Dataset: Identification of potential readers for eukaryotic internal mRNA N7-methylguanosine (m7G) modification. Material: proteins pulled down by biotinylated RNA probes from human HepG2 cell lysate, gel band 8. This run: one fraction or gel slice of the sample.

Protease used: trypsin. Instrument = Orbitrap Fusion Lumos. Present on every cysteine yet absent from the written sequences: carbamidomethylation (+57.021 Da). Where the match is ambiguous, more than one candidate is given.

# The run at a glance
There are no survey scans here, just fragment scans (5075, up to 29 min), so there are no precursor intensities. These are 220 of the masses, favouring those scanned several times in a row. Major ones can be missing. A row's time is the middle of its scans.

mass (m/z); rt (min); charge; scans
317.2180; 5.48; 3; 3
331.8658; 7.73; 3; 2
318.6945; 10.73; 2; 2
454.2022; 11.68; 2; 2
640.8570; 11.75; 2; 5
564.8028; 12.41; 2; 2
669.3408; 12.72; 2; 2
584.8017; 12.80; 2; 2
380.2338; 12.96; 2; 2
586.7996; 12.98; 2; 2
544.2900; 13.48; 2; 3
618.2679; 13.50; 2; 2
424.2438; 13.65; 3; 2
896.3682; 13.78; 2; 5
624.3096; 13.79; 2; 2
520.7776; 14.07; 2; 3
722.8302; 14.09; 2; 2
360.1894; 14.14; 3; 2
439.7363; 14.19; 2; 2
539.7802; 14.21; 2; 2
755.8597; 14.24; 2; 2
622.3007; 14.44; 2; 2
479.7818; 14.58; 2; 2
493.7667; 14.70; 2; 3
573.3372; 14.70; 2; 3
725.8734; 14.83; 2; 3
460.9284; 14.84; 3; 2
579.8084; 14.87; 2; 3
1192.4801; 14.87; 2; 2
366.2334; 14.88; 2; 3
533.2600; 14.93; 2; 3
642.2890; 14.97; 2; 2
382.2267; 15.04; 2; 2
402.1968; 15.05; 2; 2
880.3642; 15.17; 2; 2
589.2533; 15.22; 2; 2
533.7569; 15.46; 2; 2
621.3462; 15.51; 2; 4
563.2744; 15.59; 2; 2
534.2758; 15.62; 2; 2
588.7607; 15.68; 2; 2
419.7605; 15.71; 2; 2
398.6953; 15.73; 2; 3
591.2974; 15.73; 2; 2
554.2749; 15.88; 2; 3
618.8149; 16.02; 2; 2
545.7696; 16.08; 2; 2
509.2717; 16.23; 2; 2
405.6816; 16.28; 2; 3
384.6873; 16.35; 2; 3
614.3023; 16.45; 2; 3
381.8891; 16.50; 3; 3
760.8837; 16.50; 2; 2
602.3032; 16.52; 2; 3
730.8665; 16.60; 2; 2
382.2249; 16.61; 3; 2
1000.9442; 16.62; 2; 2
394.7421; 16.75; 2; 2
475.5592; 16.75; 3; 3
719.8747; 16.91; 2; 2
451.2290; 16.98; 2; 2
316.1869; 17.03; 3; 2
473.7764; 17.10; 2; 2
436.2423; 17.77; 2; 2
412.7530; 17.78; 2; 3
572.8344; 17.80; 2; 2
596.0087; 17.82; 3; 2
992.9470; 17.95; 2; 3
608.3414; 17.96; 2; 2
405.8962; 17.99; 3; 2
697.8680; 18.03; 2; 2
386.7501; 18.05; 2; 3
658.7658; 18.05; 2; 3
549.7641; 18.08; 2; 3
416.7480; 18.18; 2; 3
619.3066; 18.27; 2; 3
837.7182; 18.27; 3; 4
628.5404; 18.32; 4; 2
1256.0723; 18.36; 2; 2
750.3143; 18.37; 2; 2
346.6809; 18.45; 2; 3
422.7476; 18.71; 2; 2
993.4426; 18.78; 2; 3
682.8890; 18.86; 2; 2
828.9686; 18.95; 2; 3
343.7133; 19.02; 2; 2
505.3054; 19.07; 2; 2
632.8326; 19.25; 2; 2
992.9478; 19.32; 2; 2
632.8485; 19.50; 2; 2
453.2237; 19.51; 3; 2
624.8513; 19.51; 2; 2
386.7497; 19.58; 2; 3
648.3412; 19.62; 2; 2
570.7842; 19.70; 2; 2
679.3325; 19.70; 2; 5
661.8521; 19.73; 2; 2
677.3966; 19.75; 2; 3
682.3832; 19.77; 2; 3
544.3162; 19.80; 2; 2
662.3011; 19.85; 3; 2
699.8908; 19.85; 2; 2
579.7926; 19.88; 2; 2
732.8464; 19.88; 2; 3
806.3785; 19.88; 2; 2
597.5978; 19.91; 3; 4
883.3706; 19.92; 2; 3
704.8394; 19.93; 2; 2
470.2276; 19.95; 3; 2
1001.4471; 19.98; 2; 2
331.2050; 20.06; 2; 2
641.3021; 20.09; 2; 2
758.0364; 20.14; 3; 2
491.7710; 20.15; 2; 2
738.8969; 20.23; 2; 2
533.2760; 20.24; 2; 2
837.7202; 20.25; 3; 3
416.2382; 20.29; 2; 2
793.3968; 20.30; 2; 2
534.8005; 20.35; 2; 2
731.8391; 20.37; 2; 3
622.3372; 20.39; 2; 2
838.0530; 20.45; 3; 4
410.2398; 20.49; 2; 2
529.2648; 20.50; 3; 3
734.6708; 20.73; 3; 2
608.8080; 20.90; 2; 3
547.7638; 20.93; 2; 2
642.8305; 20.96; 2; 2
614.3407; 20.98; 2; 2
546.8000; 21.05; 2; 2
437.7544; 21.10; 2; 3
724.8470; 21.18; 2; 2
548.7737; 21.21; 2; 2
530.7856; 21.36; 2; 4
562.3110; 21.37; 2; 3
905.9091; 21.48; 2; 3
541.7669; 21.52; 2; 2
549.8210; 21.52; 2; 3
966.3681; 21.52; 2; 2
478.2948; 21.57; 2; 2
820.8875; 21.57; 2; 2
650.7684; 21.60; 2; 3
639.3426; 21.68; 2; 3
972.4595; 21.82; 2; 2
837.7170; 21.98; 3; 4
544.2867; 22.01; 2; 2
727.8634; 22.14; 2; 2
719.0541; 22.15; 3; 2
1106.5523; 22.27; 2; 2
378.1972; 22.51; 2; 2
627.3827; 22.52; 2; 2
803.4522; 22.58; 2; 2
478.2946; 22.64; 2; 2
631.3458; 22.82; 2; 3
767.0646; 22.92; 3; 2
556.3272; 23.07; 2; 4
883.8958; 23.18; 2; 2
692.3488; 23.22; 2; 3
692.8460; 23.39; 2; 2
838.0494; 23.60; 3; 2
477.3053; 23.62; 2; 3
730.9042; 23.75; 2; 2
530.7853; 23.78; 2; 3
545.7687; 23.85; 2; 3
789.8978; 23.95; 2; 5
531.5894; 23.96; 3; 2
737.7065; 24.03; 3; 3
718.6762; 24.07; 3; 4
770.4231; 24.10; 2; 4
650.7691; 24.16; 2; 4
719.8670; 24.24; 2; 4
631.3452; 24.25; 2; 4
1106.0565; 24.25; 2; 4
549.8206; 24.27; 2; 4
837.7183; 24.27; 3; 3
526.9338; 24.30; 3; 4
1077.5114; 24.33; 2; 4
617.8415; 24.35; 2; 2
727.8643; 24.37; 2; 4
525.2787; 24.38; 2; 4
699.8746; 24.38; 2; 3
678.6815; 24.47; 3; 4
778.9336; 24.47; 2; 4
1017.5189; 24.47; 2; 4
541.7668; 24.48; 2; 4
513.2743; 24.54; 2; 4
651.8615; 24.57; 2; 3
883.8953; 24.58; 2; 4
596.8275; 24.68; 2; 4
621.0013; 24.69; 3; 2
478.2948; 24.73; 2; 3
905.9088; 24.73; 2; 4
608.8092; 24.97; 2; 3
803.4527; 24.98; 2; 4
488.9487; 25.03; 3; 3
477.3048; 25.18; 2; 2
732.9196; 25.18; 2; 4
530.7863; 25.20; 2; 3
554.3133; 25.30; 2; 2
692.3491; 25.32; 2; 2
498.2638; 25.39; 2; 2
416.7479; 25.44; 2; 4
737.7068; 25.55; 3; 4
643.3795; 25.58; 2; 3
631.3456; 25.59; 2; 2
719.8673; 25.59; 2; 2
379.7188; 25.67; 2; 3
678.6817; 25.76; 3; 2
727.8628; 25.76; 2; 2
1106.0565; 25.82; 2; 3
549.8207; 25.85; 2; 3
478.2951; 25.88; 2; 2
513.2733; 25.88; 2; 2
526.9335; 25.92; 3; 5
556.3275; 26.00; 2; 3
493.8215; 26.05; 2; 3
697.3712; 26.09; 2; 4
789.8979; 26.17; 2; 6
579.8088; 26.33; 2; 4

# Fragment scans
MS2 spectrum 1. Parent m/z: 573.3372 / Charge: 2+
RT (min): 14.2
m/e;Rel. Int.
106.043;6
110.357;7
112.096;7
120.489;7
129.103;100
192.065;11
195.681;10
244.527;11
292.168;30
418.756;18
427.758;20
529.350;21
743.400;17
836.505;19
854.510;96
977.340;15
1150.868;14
Peaks accounted for:
b2: 292.168
y7^2: 427.758
y7: 854.510
Leading candidate: KYGLKIHMR
Probability: 60%
Runners-up: something else (40%)

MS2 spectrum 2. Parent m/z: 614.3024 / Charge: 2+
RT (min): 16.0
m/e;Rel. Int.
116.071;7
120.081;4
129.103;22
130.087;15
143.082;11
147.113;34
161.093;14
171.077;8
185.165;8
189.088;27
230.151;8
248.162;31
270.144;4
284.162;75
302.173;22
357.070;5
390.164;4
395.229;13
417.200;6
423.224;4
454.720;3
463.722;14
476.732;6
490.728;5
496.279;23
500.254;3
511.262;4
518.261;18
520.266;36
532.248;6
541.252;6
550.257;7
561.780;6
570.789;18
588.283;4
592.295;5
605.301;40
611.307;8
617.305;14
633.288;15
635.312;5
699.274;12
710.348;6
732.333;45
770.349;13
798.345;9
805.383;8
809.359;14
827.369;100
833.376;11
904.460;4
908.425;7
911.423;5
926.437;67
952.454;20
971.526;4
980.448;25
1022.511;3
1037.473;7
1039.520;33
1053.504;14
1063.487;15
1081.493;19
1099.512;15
Peaks accounted for:
Imm-F: 120.081
y1-18: 129.103
y1-17: 130.087
y1: 147.113
a2: 161.093
b2-18: 171.077
b2: 189.088
y2-18: 230.151
y2: 248.162
b3-18: 284.162
b3: 302.173
y3: 395.229
y8-18^2: 454.720
y8^2: 463.722
b9^2: 490.728
y4: 496.279
y9-18^2: 511.262
y9^2: 520.266
b10-18^2: 532.248
b10^2: 541.252
y10-18^2: 561.780
y10^2: 570.789
p-18^2: 605.301
y5: 633.288
b7: 732.333
y6: 770.349
a8: 805.383
y7-18: 809.359
y7: 827.369
b8: 833.376
y8-18: 908.425
y8: 926.437
a9: 952.454
b9: 980.448
y9: 1039.520
a10: 1053.504
b10-18: 1063.487
b10: 1081.493
Leading candidate: STLVGHDTFTK, carrying a sodium ion in place of a proton (+21.982 Da) at an undetermined site
Probability: 90%

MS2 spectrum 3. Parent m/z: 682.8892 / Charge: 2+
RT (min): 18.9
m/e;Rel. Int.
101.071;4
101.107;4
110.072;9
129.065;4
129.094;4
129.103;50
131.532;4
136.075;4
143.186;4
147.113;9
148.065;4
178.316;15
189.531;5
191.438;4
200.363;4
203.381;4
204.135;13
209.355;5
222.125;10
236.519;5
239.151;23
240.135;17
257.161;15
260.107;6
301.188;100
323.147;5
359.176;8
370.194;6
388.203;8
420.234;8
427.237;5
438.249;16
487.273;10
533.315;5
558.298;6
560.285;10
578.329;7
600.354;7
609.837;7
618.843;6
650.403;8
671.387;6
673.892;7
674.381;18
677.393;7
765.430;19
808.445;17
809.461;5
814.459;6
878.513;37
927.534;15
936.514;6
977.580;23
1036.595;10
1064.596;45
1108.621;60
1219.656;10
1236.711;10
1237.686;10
Peaks accounted for:
Imm-Q: 101.071
a1: 101.107
Imm-H: 110.072
y1-18: 129.103
y1: 147.113
y2: 204.135
b2-18: 239.151
b2-17: 240.135
b2: 257.161
int QM: 260.107
y3: 301.188
int QMV: 359.176
b3-18: 370.194
b3: 388.203
y4-18: 420.234
y4: 438.249
b4: 487.273
b5: 600.354
b11^2: 609.837
y11^2: 618.843
y6: 650.403
p-18^2: 673.892
p-17^2: 674.381
y7: 765.430
b7: 814.459
y8: 878.513
b8: 927.534
y9: 977.580
a9: 1036.595
b9: 1064.596
y10: 1108.621
y11-17: 1219.656
Leading candidate: KQMVIDVLHPGK
Probability: 99%

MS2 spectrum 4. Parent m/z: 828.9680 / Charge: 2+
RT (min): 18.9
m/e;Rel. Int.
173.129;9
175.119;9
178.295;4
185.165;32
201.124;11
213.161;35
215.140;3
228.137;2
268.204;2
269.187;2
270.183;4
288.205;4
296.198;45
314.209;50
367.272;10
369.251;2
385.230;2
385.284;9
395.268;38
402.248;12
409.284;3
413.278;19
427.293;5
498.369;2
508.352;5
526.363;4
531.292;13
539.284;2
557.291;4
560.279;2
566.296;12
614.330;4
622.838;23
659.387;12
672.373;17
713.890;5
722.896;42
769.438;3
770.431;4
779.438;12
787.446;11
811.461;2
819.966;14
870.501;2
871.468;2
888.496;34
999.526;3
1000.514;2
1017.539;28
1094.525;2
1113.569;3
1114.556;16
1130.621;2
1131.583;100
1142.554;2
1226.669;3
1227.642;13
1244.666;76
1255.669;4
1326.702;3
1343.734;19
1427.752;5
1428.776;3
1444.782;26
Peaks accounted for:
int TV-28: 173.129
y1: 175.119
a2: 185.165
int TV: 201.124
b2: 213.161
int LT: 215.140
int IN: 228.137
y2: 288.205
b3-18: 296.198
b3: 314.209
a4: 385.284
b4-18: 395.268
y3: 402.248
b4: 413.278
int LTVI: 427.293
a5: 498.369
b5-18: 508.352
b5: 526.363
y4: 531.292
y9-18^2: 557.291
y9^2: 566.296
y10^2: 622.838
y5: 659.387
y11^2: 672.373
y12-18^2: 713.890
y12^2: 722.896
y13^2: 779.438
y6: 787.446
p-18^2: 819.966
b8: 870.501
y7-17: 871.468
y7: 888.496
y8-18: 999.526
y8-17: 1000.514
y8: 1017.539
y9-18: 1113.569
y9-17: 1114.556
y9: 1131.583
y10-17: 1227.642
y10: 1244.666
y11-17: 1326.702
y11: 1343.734
y12-17: 1427.752
y12: 1444.782
Leading candidate: VLTVINQ[+0.9840]TQKENLR
Probability: 99%

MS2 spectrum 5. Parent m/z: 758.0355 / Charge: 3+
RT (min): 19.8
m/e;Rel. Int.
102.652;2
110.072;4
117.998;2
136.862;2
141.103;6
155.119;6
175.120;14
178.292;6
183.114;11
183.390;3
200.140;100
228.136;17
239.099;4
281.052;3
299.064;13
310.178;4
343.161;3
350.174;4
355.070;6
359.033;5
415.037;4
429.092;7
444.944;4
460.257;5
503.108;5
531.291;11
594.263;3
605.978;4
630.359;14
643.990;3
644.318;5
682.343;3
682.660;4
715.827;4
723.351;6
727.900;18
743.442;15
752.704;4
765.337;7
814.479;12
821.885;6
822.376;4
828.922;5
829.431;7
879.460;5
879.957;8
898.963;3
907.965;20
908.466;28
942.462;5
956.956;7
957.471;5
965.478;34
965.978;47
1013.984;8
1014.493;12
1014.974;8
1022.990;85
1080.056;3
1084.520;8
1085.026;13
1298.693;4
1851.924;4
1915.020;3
Peaks accounted for:
Imm-H: 110.072
y1: 175.120
a2: 200.140
b2: 228.136
b3: 343.161
y4: 460.257
y5: 531.291
y6: 630.359
y18^3: 643.990
y13^2: 727.900
y7: 743.442
b14^2: 765.337
y8: 814.479
b15^2: 821.885
y15^2: 828.922
y15^2 M+1: 829.431
y16^2: 879.460
y16^2 M+1: 879.957
y17-18^2: 898.963
y17^2: 907.965
y17^2 M+1: 908.466
y18-17^2: 956.956
y18^2: 965.478
y18^2 M+1: 965.978
y19-18^2: 1013.984
y19-18^2 M+1: 1014.493
y19^2: 1022.990
y12: 1298.693
Leading candidate: NIDDGTSDRPYSHALVAGIDR
Probability: 99%

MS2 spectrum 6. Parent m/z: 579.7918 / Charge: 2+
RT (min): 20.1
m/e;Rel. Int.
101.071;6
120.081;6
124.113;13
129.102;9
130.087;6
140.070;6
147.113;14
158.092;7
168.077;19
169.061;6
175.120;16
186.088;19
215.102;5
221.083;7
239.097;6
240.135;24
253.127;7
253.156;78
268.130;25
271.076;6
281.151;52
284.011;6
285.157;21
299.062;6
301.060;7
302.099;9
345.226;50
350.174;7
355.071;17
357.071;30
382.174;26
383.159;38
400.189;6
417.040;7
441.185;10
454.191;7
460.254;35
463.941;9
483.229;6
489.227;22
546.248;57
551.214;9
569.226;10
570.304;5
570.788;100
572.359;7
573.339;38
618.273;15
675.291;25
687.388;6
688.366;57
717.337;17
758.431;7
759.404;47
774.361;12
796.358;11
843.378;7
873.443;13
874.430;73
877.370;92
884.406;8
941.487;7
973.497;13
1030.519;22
Peaks accounted for:
a1: 101.071
a2: 158.092
b2-18: 168.077
b2-17: 169.061
y1: 175.120
b2: 186.088
int VD: 215.102
b3-17: 268.130
b3: 285.157
int DAD: 302.099
y3: 345.226
b4-18: 382.174
b4-17: 383.159
b4: 400.189
b5-17: 454.191
y4: 460.254
b6-17: 569.226
p-18^2: 570.788
y5: 573.339
y6: 688.366
y7: 759.404
b8-18: 796.358
y8: 874.430
y9: 973.497
y10: 1030.519
Leading candidate: QGVDADIN[+0.9840]GLR
Probability: 99%

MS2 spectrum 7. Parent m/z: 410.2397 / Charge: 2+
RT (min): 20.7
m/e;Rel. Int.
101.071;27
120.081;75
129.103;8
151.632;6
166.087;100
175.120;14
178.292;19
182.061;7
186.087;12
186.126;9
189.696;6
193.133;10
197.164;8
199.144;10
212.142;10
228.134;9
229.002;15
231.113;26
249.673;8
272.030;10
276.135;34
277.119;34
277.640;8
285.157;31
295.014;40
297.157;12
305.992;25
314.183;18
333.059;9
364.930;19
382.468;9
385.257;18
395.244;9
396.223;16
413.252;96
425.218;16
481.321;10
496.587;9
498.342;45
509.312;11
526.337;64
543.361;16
Peaks accounted for:
Imm-Q: 101.071
Imm-F: 120.081
y1: 166.087
int GQ: 186.087
b2: 186.126
int QV: 228.134
y2-18: 276.135
y2-17: 277.119
int GQV: 285.157
b3-17: 297.157
b3: 314.183
a4: 385.257
b4-18: 395.244
b4-17: 396.223
b4: 413.252
a5: 498.342
b5-17: 509.312
b5: 526.337
Leading candidate: KGQVIQF
Probability: 99%

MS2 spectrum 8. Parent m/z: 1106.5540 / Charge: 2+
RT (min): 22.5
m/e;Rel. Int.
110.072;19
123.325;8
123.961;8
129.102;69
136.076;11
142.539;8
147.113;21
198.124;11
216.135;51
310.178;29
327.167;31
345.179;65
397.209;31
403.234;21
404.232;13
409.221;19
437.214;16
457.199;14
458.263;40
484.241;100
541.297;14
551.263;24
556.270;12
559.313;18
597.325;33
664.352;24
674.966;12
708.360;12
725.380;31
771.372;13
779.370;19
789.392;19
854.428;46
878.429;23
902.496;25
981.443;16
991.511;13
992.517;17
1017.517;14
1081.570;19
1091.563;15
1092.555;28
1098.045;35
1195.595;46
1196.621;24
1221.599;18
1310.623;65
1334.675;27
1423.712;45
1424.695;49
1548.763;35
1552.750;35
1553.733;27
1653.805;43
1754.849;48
Peaks accounted for:
y1-18: 129.102
Imm-Y: 136.076
y1: 147.113
b2-18: 198.124
b2: 216.135
y2: 310.178
b3-18: 327.167
b3: 345.179
y3: 397.209
b4: 458.263
y4: 484.241
b5-18: 541.297
b5: 559.313
y5: 597.325
y6-17: 708.360
y6: 725.380
b7: 789.392
y7: 854.428
b8: 902.496
b9: 1017.517
y9: 1081.570
p-17^2: 1098.045
y10: 1195.595
y11: 1310.623
y12: 1423.712
y13: 1552.750
y14: 1653.805
y15: 1754.849
Leading candidate: SKELTTEIDNNIEQISSYK
Probability: 99%

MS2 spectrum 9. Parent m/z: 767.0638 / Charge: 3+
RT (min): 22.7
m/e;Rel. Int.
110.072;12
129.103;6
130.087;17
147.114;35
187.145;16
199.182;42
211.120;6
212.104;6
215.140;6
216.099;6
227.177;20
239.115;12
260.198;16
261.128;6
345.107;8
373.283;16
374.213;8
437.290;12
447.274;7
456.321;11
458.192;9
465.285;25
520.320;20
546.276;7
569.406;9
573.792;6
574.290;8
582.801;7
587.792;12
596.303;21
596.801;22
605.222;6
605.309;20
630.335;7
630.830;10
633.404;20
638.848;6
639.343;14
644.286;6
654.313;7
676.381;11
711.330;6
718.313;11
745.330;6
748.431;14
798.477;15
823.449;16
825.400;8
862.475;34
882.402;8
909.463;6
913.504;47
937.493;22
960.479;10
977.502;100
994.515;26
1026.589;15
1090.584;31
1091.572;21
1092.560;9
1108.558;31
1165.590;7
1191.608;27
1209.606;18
Peaks accounted for:
Imm-H: 110.072
y1-18: 129.103
y1-17: 130.087
y1: 147.114
y3^2: 187.145
a2: 199.182
int TH-28: 211.120
int PN: 212.104
int IT: 215.140
int NT: 216.099
b2: 227.177
int TH: 239.115
y2: 260.198
int IM[+15.9949]: 261.128
int DND: 345.107
y3: 373.283
int IM[+15.9949]L: 374.213
a4: 437.290
b4-18: 447.274
y4-64: 456.321
int LDND: 458.192
b4: 465.285
y4: 520.320
y5-64: 569.406
b11-18^2: 596.303
b11-18^2 M+1: 596.801
b11^2: 605.309
y5: 633.404
int PNFNGN: 644.286
b6: 676.381
y6: 748.431
y7-64: 798.477
b7: 823.449
y7: 862.475
y8-64: 913.504
b8: 937.493
y8-17: 960.479
y8: 977.502
b9: 994.515
y9-64: 1026.589
y9: 1090.584
b10: 1108.558
b11: 1209.606
Leading candidate: IITHPNFNGNTLDNDIM[+15.9949]LIK
Probability: 99%

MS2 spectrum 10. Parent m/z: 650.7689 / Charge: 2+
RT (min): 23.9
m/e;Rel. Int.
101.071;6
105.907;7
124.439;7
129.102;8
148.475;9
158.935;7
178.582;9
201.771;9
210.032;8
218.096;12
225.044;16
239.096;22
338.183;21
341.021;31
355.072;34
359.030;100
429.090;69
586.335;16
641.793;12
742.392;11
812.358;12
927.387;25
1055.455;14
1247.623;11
Peaks accounted for:
Imm-Q: 101.071
a2: 218.096
y2: 338.183
y6: 812.358
y7: 927.387
y8: 1055.455
Leading candidate: NMQDMVEDYR
Probability: 90%

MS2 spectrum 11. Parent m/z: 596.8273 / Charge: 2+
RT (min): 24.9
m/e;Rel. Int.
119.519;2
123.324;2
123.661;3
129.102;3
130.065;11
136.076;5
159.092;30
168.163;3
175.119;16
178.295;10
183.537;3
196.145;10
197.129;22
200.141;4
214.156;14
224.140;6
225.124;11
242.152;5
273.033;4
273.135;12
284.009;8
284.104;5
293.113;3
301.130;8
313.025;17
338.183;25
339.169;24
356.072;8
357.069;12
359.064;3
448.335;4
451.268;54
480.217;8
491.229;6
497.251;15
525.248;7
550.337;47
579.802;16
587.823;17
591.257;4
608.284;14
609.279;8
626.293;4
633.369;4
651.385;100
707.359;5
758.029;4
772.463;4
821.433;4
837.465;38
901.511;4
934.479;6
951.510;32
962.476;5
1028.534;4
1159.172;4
Peaks accounted for:
Imm-Y: 136.076
Imm-W: 159.092
y1: 175.119
a2: 214.156
b2-18: 224.140
b2-17: 225.124
b2: 242.152
int NW-28: 273.135
int NW: 301.130
y2: 338.183
b3-17: 339.169
y3: 451.268
b4-17: 525.248
y4: 550.337
p-18^2: 587.823
b5-17: 626.293
y5-18: 633.369
y5: 651.385
y6: 837.465
y7-17: 934.479
y7: 951.510
Leading candidate: QINWTVLYR
Probability: 99%

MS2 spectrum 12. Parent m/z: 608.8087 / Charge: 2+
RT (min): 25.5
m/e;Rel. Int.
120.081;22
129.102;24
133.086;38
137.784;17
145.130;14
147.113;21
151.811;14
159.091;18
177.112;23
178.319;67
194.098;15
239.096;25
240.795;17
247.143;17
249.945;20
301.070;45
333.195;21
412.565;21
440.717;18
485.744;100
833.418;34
Peaks accounted for:
Imm-F: 120.081
y1-18: 129.102
y1: 147.113
Imm-W: 159.091
b2: 247.143
y2: 333.195
y8^2: 485.744
y7: 833.418
Leading candidate: VFHGNESLWK
Probability: 90%

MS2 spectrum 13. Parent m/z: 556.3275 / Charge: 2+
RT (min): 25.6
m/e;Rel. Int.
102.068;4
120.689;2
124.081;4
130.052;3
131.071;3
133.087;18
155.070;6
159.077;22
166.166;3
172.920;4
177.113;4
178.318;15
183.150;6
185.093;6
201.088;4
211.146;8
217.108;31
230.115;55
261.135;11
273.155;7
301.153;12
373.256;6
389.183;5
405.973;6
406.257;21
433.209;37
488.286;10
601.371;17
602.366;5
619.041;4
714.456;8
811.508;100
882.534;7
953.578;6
Peaks accounted for:
b2: 159.077
int PI-28: 183.150
int PI: 211.146
b3: 230.115
a4: 273.155
b4: 301.153
y3: 373.256
y7^2: 406.257
y4: 488.286
y5: 601.371
y6: 714.456
y7: 811.508
y9: 953.578
Leading candidate: TGAAPIIDVVR
Probability: 99%

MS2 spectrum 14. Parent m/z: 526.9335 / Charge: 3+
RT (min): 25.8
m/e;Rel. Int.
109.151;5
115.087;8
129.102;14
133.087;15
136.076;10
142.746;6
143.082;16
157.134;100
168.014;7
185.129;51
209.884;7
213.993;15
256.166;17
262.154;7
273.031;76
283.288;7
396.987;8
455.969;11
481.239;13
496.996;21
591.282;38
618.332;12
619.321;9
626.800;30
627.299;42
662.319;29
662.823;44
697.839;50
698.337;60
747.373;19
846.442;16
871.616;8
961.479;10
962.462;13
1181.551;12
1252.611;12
Peaks accounted for:
int AA-28: 115.087
Imm-Y: 136.076
int AA: 143.082
a2: 157.134
b2: 185.129
b3: 256.166
y2: 262.154
y8^2: 481.239
y10^2: 591.282
b7: 618.332
y11^2: 626.800
y11^2 M+1: 627.299
y12^2: 662.319
y12^2 M+1: 662.823
y13^2: 697.839
y13^2 M+1: 698.337
y6: 747.373
y7: 846.442
b10: 961.479
y10: 1181.551
y11: 1252.611
Leading candidate: ALAAAGYDVEKNNSR
Probability: 99%

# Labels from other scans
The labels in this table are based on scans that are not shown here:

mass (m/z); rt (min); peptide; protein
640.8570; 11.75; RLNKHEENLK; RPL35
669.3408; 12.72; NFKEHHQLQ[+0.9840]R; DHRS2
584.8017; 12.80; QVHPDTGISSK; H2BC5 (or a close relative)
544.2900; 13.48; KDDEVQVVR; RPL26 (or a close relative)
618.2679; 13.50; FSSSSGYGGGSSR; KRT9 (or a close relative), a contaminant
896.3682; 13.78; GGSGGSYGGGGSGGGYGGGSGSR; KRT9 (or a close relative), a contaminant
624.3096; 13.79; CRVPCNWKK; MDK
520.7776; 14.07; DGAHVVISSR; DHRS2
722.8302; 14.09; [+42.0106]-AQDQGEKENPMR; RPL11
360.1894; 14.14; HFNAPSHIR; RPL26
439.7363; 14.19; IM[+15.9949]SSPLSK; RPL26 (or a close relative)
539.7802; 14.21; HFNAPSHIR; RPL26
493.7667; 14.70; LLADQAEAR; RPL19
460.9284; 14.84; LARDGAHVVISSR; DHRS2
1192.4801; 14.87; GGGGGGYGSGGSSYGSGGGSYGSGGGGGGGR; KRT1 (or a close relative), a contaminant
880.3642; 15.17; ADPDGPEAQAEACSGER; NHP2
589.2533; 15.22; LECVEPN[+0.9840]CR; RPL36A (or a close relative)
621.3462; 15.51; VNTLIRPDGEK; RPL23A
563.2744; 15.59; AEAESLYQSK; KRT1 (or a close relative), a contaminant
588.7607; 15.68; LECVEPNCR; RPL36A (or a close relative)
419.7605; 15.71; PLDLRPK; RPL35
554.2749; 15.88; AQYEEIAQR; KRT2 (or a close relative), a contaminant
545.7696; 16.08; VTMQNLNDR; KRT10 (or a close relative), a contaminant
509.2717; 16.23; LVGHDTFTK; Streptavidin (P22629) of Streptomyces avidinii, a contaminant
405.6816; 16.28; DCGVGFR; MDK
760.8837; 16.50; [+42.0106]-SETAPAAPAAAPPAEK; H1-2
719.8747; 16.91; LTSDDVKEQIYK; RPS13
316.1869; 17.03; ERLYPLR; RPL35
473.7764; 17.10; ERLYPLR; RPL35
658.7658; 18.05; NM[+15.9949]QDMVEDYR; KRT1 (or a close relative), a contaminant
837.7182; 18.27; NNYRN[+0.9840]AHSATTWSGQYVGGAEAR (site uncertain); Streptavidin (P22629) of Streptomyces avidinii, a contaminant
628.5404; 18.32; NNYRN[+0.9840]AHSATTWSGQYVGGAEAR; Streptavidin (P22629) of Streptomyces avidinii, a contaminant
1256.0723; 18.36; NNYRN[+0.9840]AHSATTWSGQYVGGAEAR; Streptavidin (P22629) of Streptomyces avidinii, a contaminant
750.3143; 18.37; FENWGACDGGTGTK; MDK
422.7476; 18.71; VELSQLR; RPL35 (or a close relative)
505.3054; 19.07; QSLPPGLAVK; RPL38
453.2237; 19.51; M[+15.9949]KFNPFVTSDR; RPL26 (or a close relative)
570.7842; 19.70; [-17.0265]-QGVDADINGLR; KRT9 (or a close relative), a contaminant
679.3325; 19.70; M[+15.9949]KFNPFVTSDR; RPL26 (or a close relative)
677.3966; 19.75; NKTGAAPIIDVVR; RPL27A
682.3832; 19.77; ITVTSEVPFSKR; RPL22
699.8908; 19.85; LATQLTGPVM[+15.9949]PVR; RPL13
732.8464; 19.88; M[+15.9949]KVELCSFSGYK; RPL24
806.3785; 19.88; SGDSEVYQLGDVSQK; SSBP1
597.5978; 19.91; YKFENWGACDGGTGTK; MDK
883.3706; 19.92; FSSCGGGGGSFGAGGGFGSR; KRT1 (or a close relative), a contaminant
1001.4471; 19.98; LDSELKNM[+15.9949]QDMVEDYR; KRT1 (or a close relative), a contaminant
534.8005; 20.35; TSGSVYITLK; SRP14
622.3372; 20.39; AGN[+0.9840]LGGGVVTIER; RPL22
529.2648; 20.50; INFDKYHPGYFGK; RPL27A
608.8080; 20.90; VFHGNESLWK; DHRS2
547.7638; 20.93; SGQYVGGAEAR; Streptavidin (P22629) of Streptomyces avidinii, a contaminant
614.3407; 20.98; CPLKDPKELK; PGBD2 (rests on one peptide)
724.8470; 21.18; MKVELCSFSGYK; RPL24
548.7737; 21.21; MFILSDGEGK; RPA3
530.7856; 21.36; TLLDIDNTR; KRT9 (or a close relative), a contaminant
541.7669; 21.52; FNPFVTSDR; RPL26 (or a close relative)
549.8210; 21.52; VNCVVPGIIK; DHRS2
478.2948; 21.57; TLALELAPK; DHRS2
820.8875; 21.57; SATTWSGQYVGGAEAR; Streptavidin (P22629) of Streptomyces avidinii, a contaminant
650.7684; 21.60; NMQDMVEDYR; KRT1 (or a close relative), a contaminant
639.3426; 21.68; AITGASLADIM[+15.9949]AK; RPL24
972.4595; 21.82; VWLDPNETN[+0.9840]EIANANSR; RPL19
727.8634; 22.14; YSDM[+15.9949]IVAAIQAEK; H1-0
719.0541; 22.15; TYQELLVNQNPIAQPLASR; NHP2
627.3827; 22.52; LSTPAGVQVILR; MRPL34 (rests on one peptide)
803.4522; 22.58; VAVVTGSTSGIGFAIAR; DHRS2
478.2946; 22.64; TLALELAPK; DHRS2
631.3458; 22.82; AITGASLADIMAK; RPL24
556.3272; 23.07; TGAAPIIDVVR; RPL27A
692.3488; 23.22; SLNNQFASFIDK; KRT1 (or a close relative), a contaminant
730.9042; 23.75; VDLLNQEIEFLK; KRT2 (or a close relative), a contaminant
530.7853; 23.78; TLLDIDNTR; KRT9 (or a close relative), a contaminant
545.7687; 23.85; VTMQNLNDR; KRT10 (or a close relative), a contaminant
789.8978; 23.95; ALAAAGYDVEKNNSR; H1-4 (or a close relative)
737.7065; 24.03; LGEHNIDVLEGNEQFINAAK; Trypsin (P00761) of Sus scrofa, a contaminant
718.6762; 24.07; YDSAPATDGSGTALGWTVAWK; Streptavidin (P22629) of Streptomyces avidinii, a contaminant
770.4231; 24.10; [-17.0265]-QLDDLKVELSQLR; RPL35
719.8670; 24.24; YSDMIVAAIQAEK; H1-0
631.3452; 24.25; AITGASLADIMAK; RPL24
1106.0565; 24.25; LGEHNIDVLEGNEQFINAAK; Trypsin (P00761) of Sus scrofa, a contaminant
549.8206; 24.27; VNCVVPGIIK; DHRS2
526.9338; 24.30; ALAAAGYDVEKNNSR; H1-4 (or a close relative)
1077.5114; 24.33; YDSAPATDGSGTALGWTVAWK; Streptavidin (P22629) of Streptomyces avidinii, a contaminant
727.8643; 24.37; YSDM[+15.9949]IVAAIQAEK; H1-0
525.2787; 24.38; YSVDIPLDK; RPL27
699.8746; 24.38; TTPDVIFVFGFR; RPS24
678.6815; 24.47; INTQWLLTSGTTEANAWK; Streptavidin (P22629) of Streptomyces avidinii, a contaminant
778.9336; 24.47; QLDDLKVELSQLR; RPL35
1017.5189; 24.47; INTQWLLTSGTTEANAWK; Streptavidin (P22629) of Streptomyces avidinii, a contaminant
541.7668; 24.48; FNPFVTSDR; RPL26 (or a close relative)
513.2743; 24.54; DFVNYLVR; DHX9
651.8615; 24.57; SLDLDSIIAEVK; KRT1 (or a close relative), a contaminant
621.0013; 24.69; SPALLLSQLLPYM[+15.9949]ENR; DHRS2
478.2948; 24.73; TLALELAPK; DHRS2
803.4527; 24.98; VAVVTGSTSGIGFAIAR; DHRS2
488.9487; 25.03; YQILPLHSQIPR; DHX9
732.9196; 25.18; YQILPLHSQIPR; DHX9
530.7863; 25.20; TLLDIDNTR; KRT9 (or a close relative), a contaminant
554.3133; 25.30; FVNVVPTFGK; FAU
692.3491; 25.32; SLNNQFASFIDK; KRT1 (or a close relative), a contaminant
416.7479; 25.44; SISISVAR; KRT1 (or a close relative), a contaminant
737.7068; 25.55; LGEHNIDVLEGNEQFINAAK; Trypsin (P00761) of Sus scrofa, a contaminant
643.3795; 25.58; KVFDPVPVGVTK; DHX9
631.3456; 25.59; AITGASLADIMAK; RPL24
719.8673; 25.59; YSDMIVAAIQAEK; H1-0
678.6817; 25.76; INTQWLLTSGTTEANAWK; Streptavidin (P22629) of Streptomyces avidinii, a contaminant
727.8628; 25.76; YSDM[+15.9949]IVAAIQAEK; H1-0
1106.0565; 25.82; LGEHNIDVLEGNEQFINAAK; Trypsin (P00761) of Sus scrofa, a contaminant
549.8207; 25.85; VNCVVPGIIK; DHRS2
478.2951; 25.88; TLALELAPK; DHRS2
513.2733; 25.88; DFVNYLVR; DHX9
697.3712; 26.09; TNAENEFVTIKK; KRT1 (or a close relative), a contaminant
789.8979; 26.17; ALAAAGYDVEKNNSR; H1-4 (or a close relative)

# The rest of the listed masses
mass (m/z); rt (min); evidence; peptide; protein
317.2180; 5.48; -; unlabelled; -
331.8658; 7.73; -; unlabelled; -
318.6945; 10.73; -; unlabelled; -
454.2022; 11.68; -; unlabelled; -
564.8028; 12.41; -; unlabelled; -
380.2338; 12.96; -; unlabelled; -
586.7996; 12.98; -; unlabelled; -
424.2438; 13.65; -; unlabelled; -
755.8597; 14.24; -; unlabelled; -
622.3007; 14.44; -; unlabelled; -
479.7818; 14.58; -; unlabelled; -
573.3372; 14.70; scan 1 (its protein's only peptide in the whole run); KYGLKIHMR (uncertain); PRDM13, if the peptide is right (rests on one peptide)
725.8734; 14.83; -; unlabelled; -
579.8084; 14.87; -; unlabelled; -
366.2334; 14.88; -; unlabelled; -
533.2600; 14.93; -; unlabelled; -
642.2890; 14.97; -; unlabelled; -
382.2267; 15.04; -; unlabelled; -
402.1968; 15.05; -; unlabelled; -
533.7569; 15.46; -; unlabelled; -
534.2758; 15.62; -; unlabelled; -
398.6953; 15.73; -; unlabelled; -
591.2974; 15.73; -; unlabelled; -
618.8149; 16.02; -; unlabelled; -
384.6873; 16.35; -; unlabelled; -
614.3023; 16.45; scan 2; STLVGHDTFTK with a sodium ion in place of a proton (+21.982 Da); the site is not settled; Streptavidin (P22629) of Streptomyces avidinii, a contaminant
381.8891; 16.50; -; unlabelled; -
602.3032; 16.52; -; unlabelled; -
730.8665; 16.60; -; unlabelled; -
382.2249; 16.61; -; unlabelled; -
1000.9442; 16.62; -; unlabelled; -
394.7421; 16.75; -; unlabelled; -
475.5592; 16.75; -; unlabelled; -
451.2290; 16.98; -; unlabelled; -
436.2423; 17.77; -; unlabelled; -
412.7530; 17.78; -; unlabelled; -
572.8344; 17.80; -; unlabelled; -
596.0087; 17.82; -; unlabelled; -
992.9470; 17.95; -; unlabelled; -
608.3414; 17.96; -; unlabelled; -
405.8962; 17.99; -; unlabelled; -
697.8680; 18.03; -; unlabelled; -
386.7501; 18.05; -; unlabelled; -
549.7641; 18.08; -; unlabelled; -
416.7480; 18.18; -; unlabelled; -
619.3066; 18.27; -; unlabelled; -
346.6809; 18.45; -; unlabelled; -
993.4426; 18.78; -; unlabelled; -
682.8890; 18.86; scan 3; KQMVIDVLHPGK; RPS24
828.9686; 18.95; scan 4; VLTVINQ[+0.9840]TQKENLR; RPL35
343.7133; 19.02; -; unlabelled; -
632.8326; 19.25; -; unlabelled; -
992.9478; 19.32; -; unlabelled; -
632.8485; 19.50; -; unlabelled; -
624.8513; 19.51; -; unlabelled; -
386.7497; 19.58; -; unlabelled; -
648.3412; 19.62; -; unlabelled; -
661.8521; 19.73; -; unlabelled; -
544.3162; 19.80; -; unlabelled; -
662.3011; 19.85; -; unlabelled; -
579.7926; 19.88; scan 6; QGVDADIN[+0.9840]GLR; KRT9 (or a close relative), a contaminant
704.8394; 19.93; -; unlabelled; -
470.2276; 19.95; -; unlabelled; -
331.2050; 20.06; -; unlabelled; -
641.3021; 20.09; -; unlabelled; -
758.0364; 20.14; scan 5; NIDDGTSDRPYSHALVAGIDR; RPL27
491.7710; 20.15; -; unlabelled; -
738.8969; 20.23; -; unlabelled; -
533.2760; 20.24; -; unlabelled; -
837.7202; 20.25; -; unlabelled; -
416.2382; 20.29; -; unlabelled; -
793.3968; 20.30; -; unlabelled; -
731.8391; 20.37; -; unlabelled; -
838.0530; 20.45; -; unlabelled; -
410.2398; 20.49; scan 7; KGQVIQF; RPL36A (or a close relative)
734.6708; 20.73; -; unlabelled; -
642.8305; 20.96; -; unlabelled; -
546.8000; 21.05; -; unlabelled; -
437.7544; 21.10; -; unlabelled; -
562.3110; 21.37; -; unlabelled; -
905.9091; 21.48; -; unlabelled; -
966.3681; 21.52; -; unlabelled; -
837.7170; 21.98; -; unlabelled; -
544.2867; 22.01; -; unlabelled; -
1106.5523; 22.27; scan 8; SKELTTEIDNNIEQISSYK; KRT10 (or a close relative), a contaminant
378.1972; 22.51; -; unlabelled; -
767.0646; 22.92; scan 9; IITHPNFNGNTLDNDIM[+15.9949]LIK; Trypsin (P00761) of Sus scrofa, a contaminant
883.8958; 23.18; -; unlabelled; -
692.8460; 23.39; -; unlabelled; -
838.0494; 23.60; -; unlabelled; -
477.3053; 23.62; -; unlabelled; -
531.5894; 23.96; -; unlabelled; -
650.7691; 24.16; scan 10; NMQDMVEDYR; KRT1 (or a close relative), a contaminant
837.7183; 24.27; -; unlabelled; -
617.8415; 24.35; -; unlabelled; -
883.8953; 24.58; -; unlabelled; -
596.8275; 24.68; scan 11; QINWTVLYR; RPL24
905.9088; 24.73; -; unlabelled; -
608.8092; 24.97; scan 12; VFHGNESLWK; DHRS2
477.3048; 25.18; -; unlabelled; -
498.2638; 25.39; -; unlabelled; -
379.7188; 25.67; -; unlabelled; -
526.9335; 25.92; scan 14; ALAAAGYDVEKNNSR; H1-4 (or a close relative)
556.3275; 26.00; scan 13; TGAAPIIDVVR; RPL27A
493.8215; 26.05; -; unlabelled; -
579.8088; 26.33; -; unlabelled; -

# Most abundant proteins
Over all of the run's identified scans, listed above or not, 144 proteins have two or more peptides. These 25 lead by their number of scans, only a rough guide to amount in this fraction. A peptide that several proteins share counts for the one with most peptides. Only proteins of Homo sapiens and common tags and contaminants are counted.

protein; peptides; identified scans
Streptavidin (P22629, Streptomyces avidinii), a common contaminant; 22; 161
Keratin, type II cytoskeletal 1 (KRT1, P04264), a common contaminant; 47; 133
Histone H1.4 (H1-4, P10412); 14; 105
Large ribosomal subunit protein uL23 (RPL23A, P62750); 25; 94
Trypsin (P00761, Sus scrofa), a common contaminant; 12; 85
Dehydrogenase/reductase SDR family member 2, mitochondrial (DHRS2, Q13268); 25; 83
Large ribosomal subunit protein uL29 (RPL35, P42766); 18; 81
Large ribosomal subunit protein uL24 (RPL26, P61254); 24; 67
ATP-dependent RNA helicase A (DHX9, Q08211); 27; 59
Large ribosomal subunit protein eL24 (RPL24, P83731); 18; 59
Keratin, type I cytoskeletal 10 (KRT10, P13645), a common contaminant; 32; 56
Keratin, type I cytoskeletal 9 (KRT9, P35527), a common contaminant; 26; 54
Keratin, type II cytoskeletal 2 epidermal (KRT2, P35908), a common contaminant; 29; 46
Large ribosomal subunit protein eL27 (RPL27, P61353); 14; 42
Midkine (MDK, P21741); 13; 42
Large ribosomal subunit protein eL22 (RPL22, P35268); 15; 39
Large ribosomal subunit protein uL15 (RPL27A, P46776); 16; 38
Histone H1.0 (H1-0, P07305); 8; 33
Keratin, type II cytoskeletal 5 (KRT5, P13647), a common contaminant; 23; 31
Keratin, type I cytoskeletal 14 (KRT14, P02533), a common contaminant; 23; 29
Large ribosomal subunit protein eL32 (RPL32, P62910); 14; 29
Large ribosomal subunit protein uL22 (RPL17, P18621); 13; 29
Large ribosomal subunit protein eL19 (RPL19, P84098); 12; 27
Small ribosomal subunit protein uS17 (RPS11, P62280); 15; 25
Large ribosomal subunit protein uL16 (RPL10, P27635); 12; 25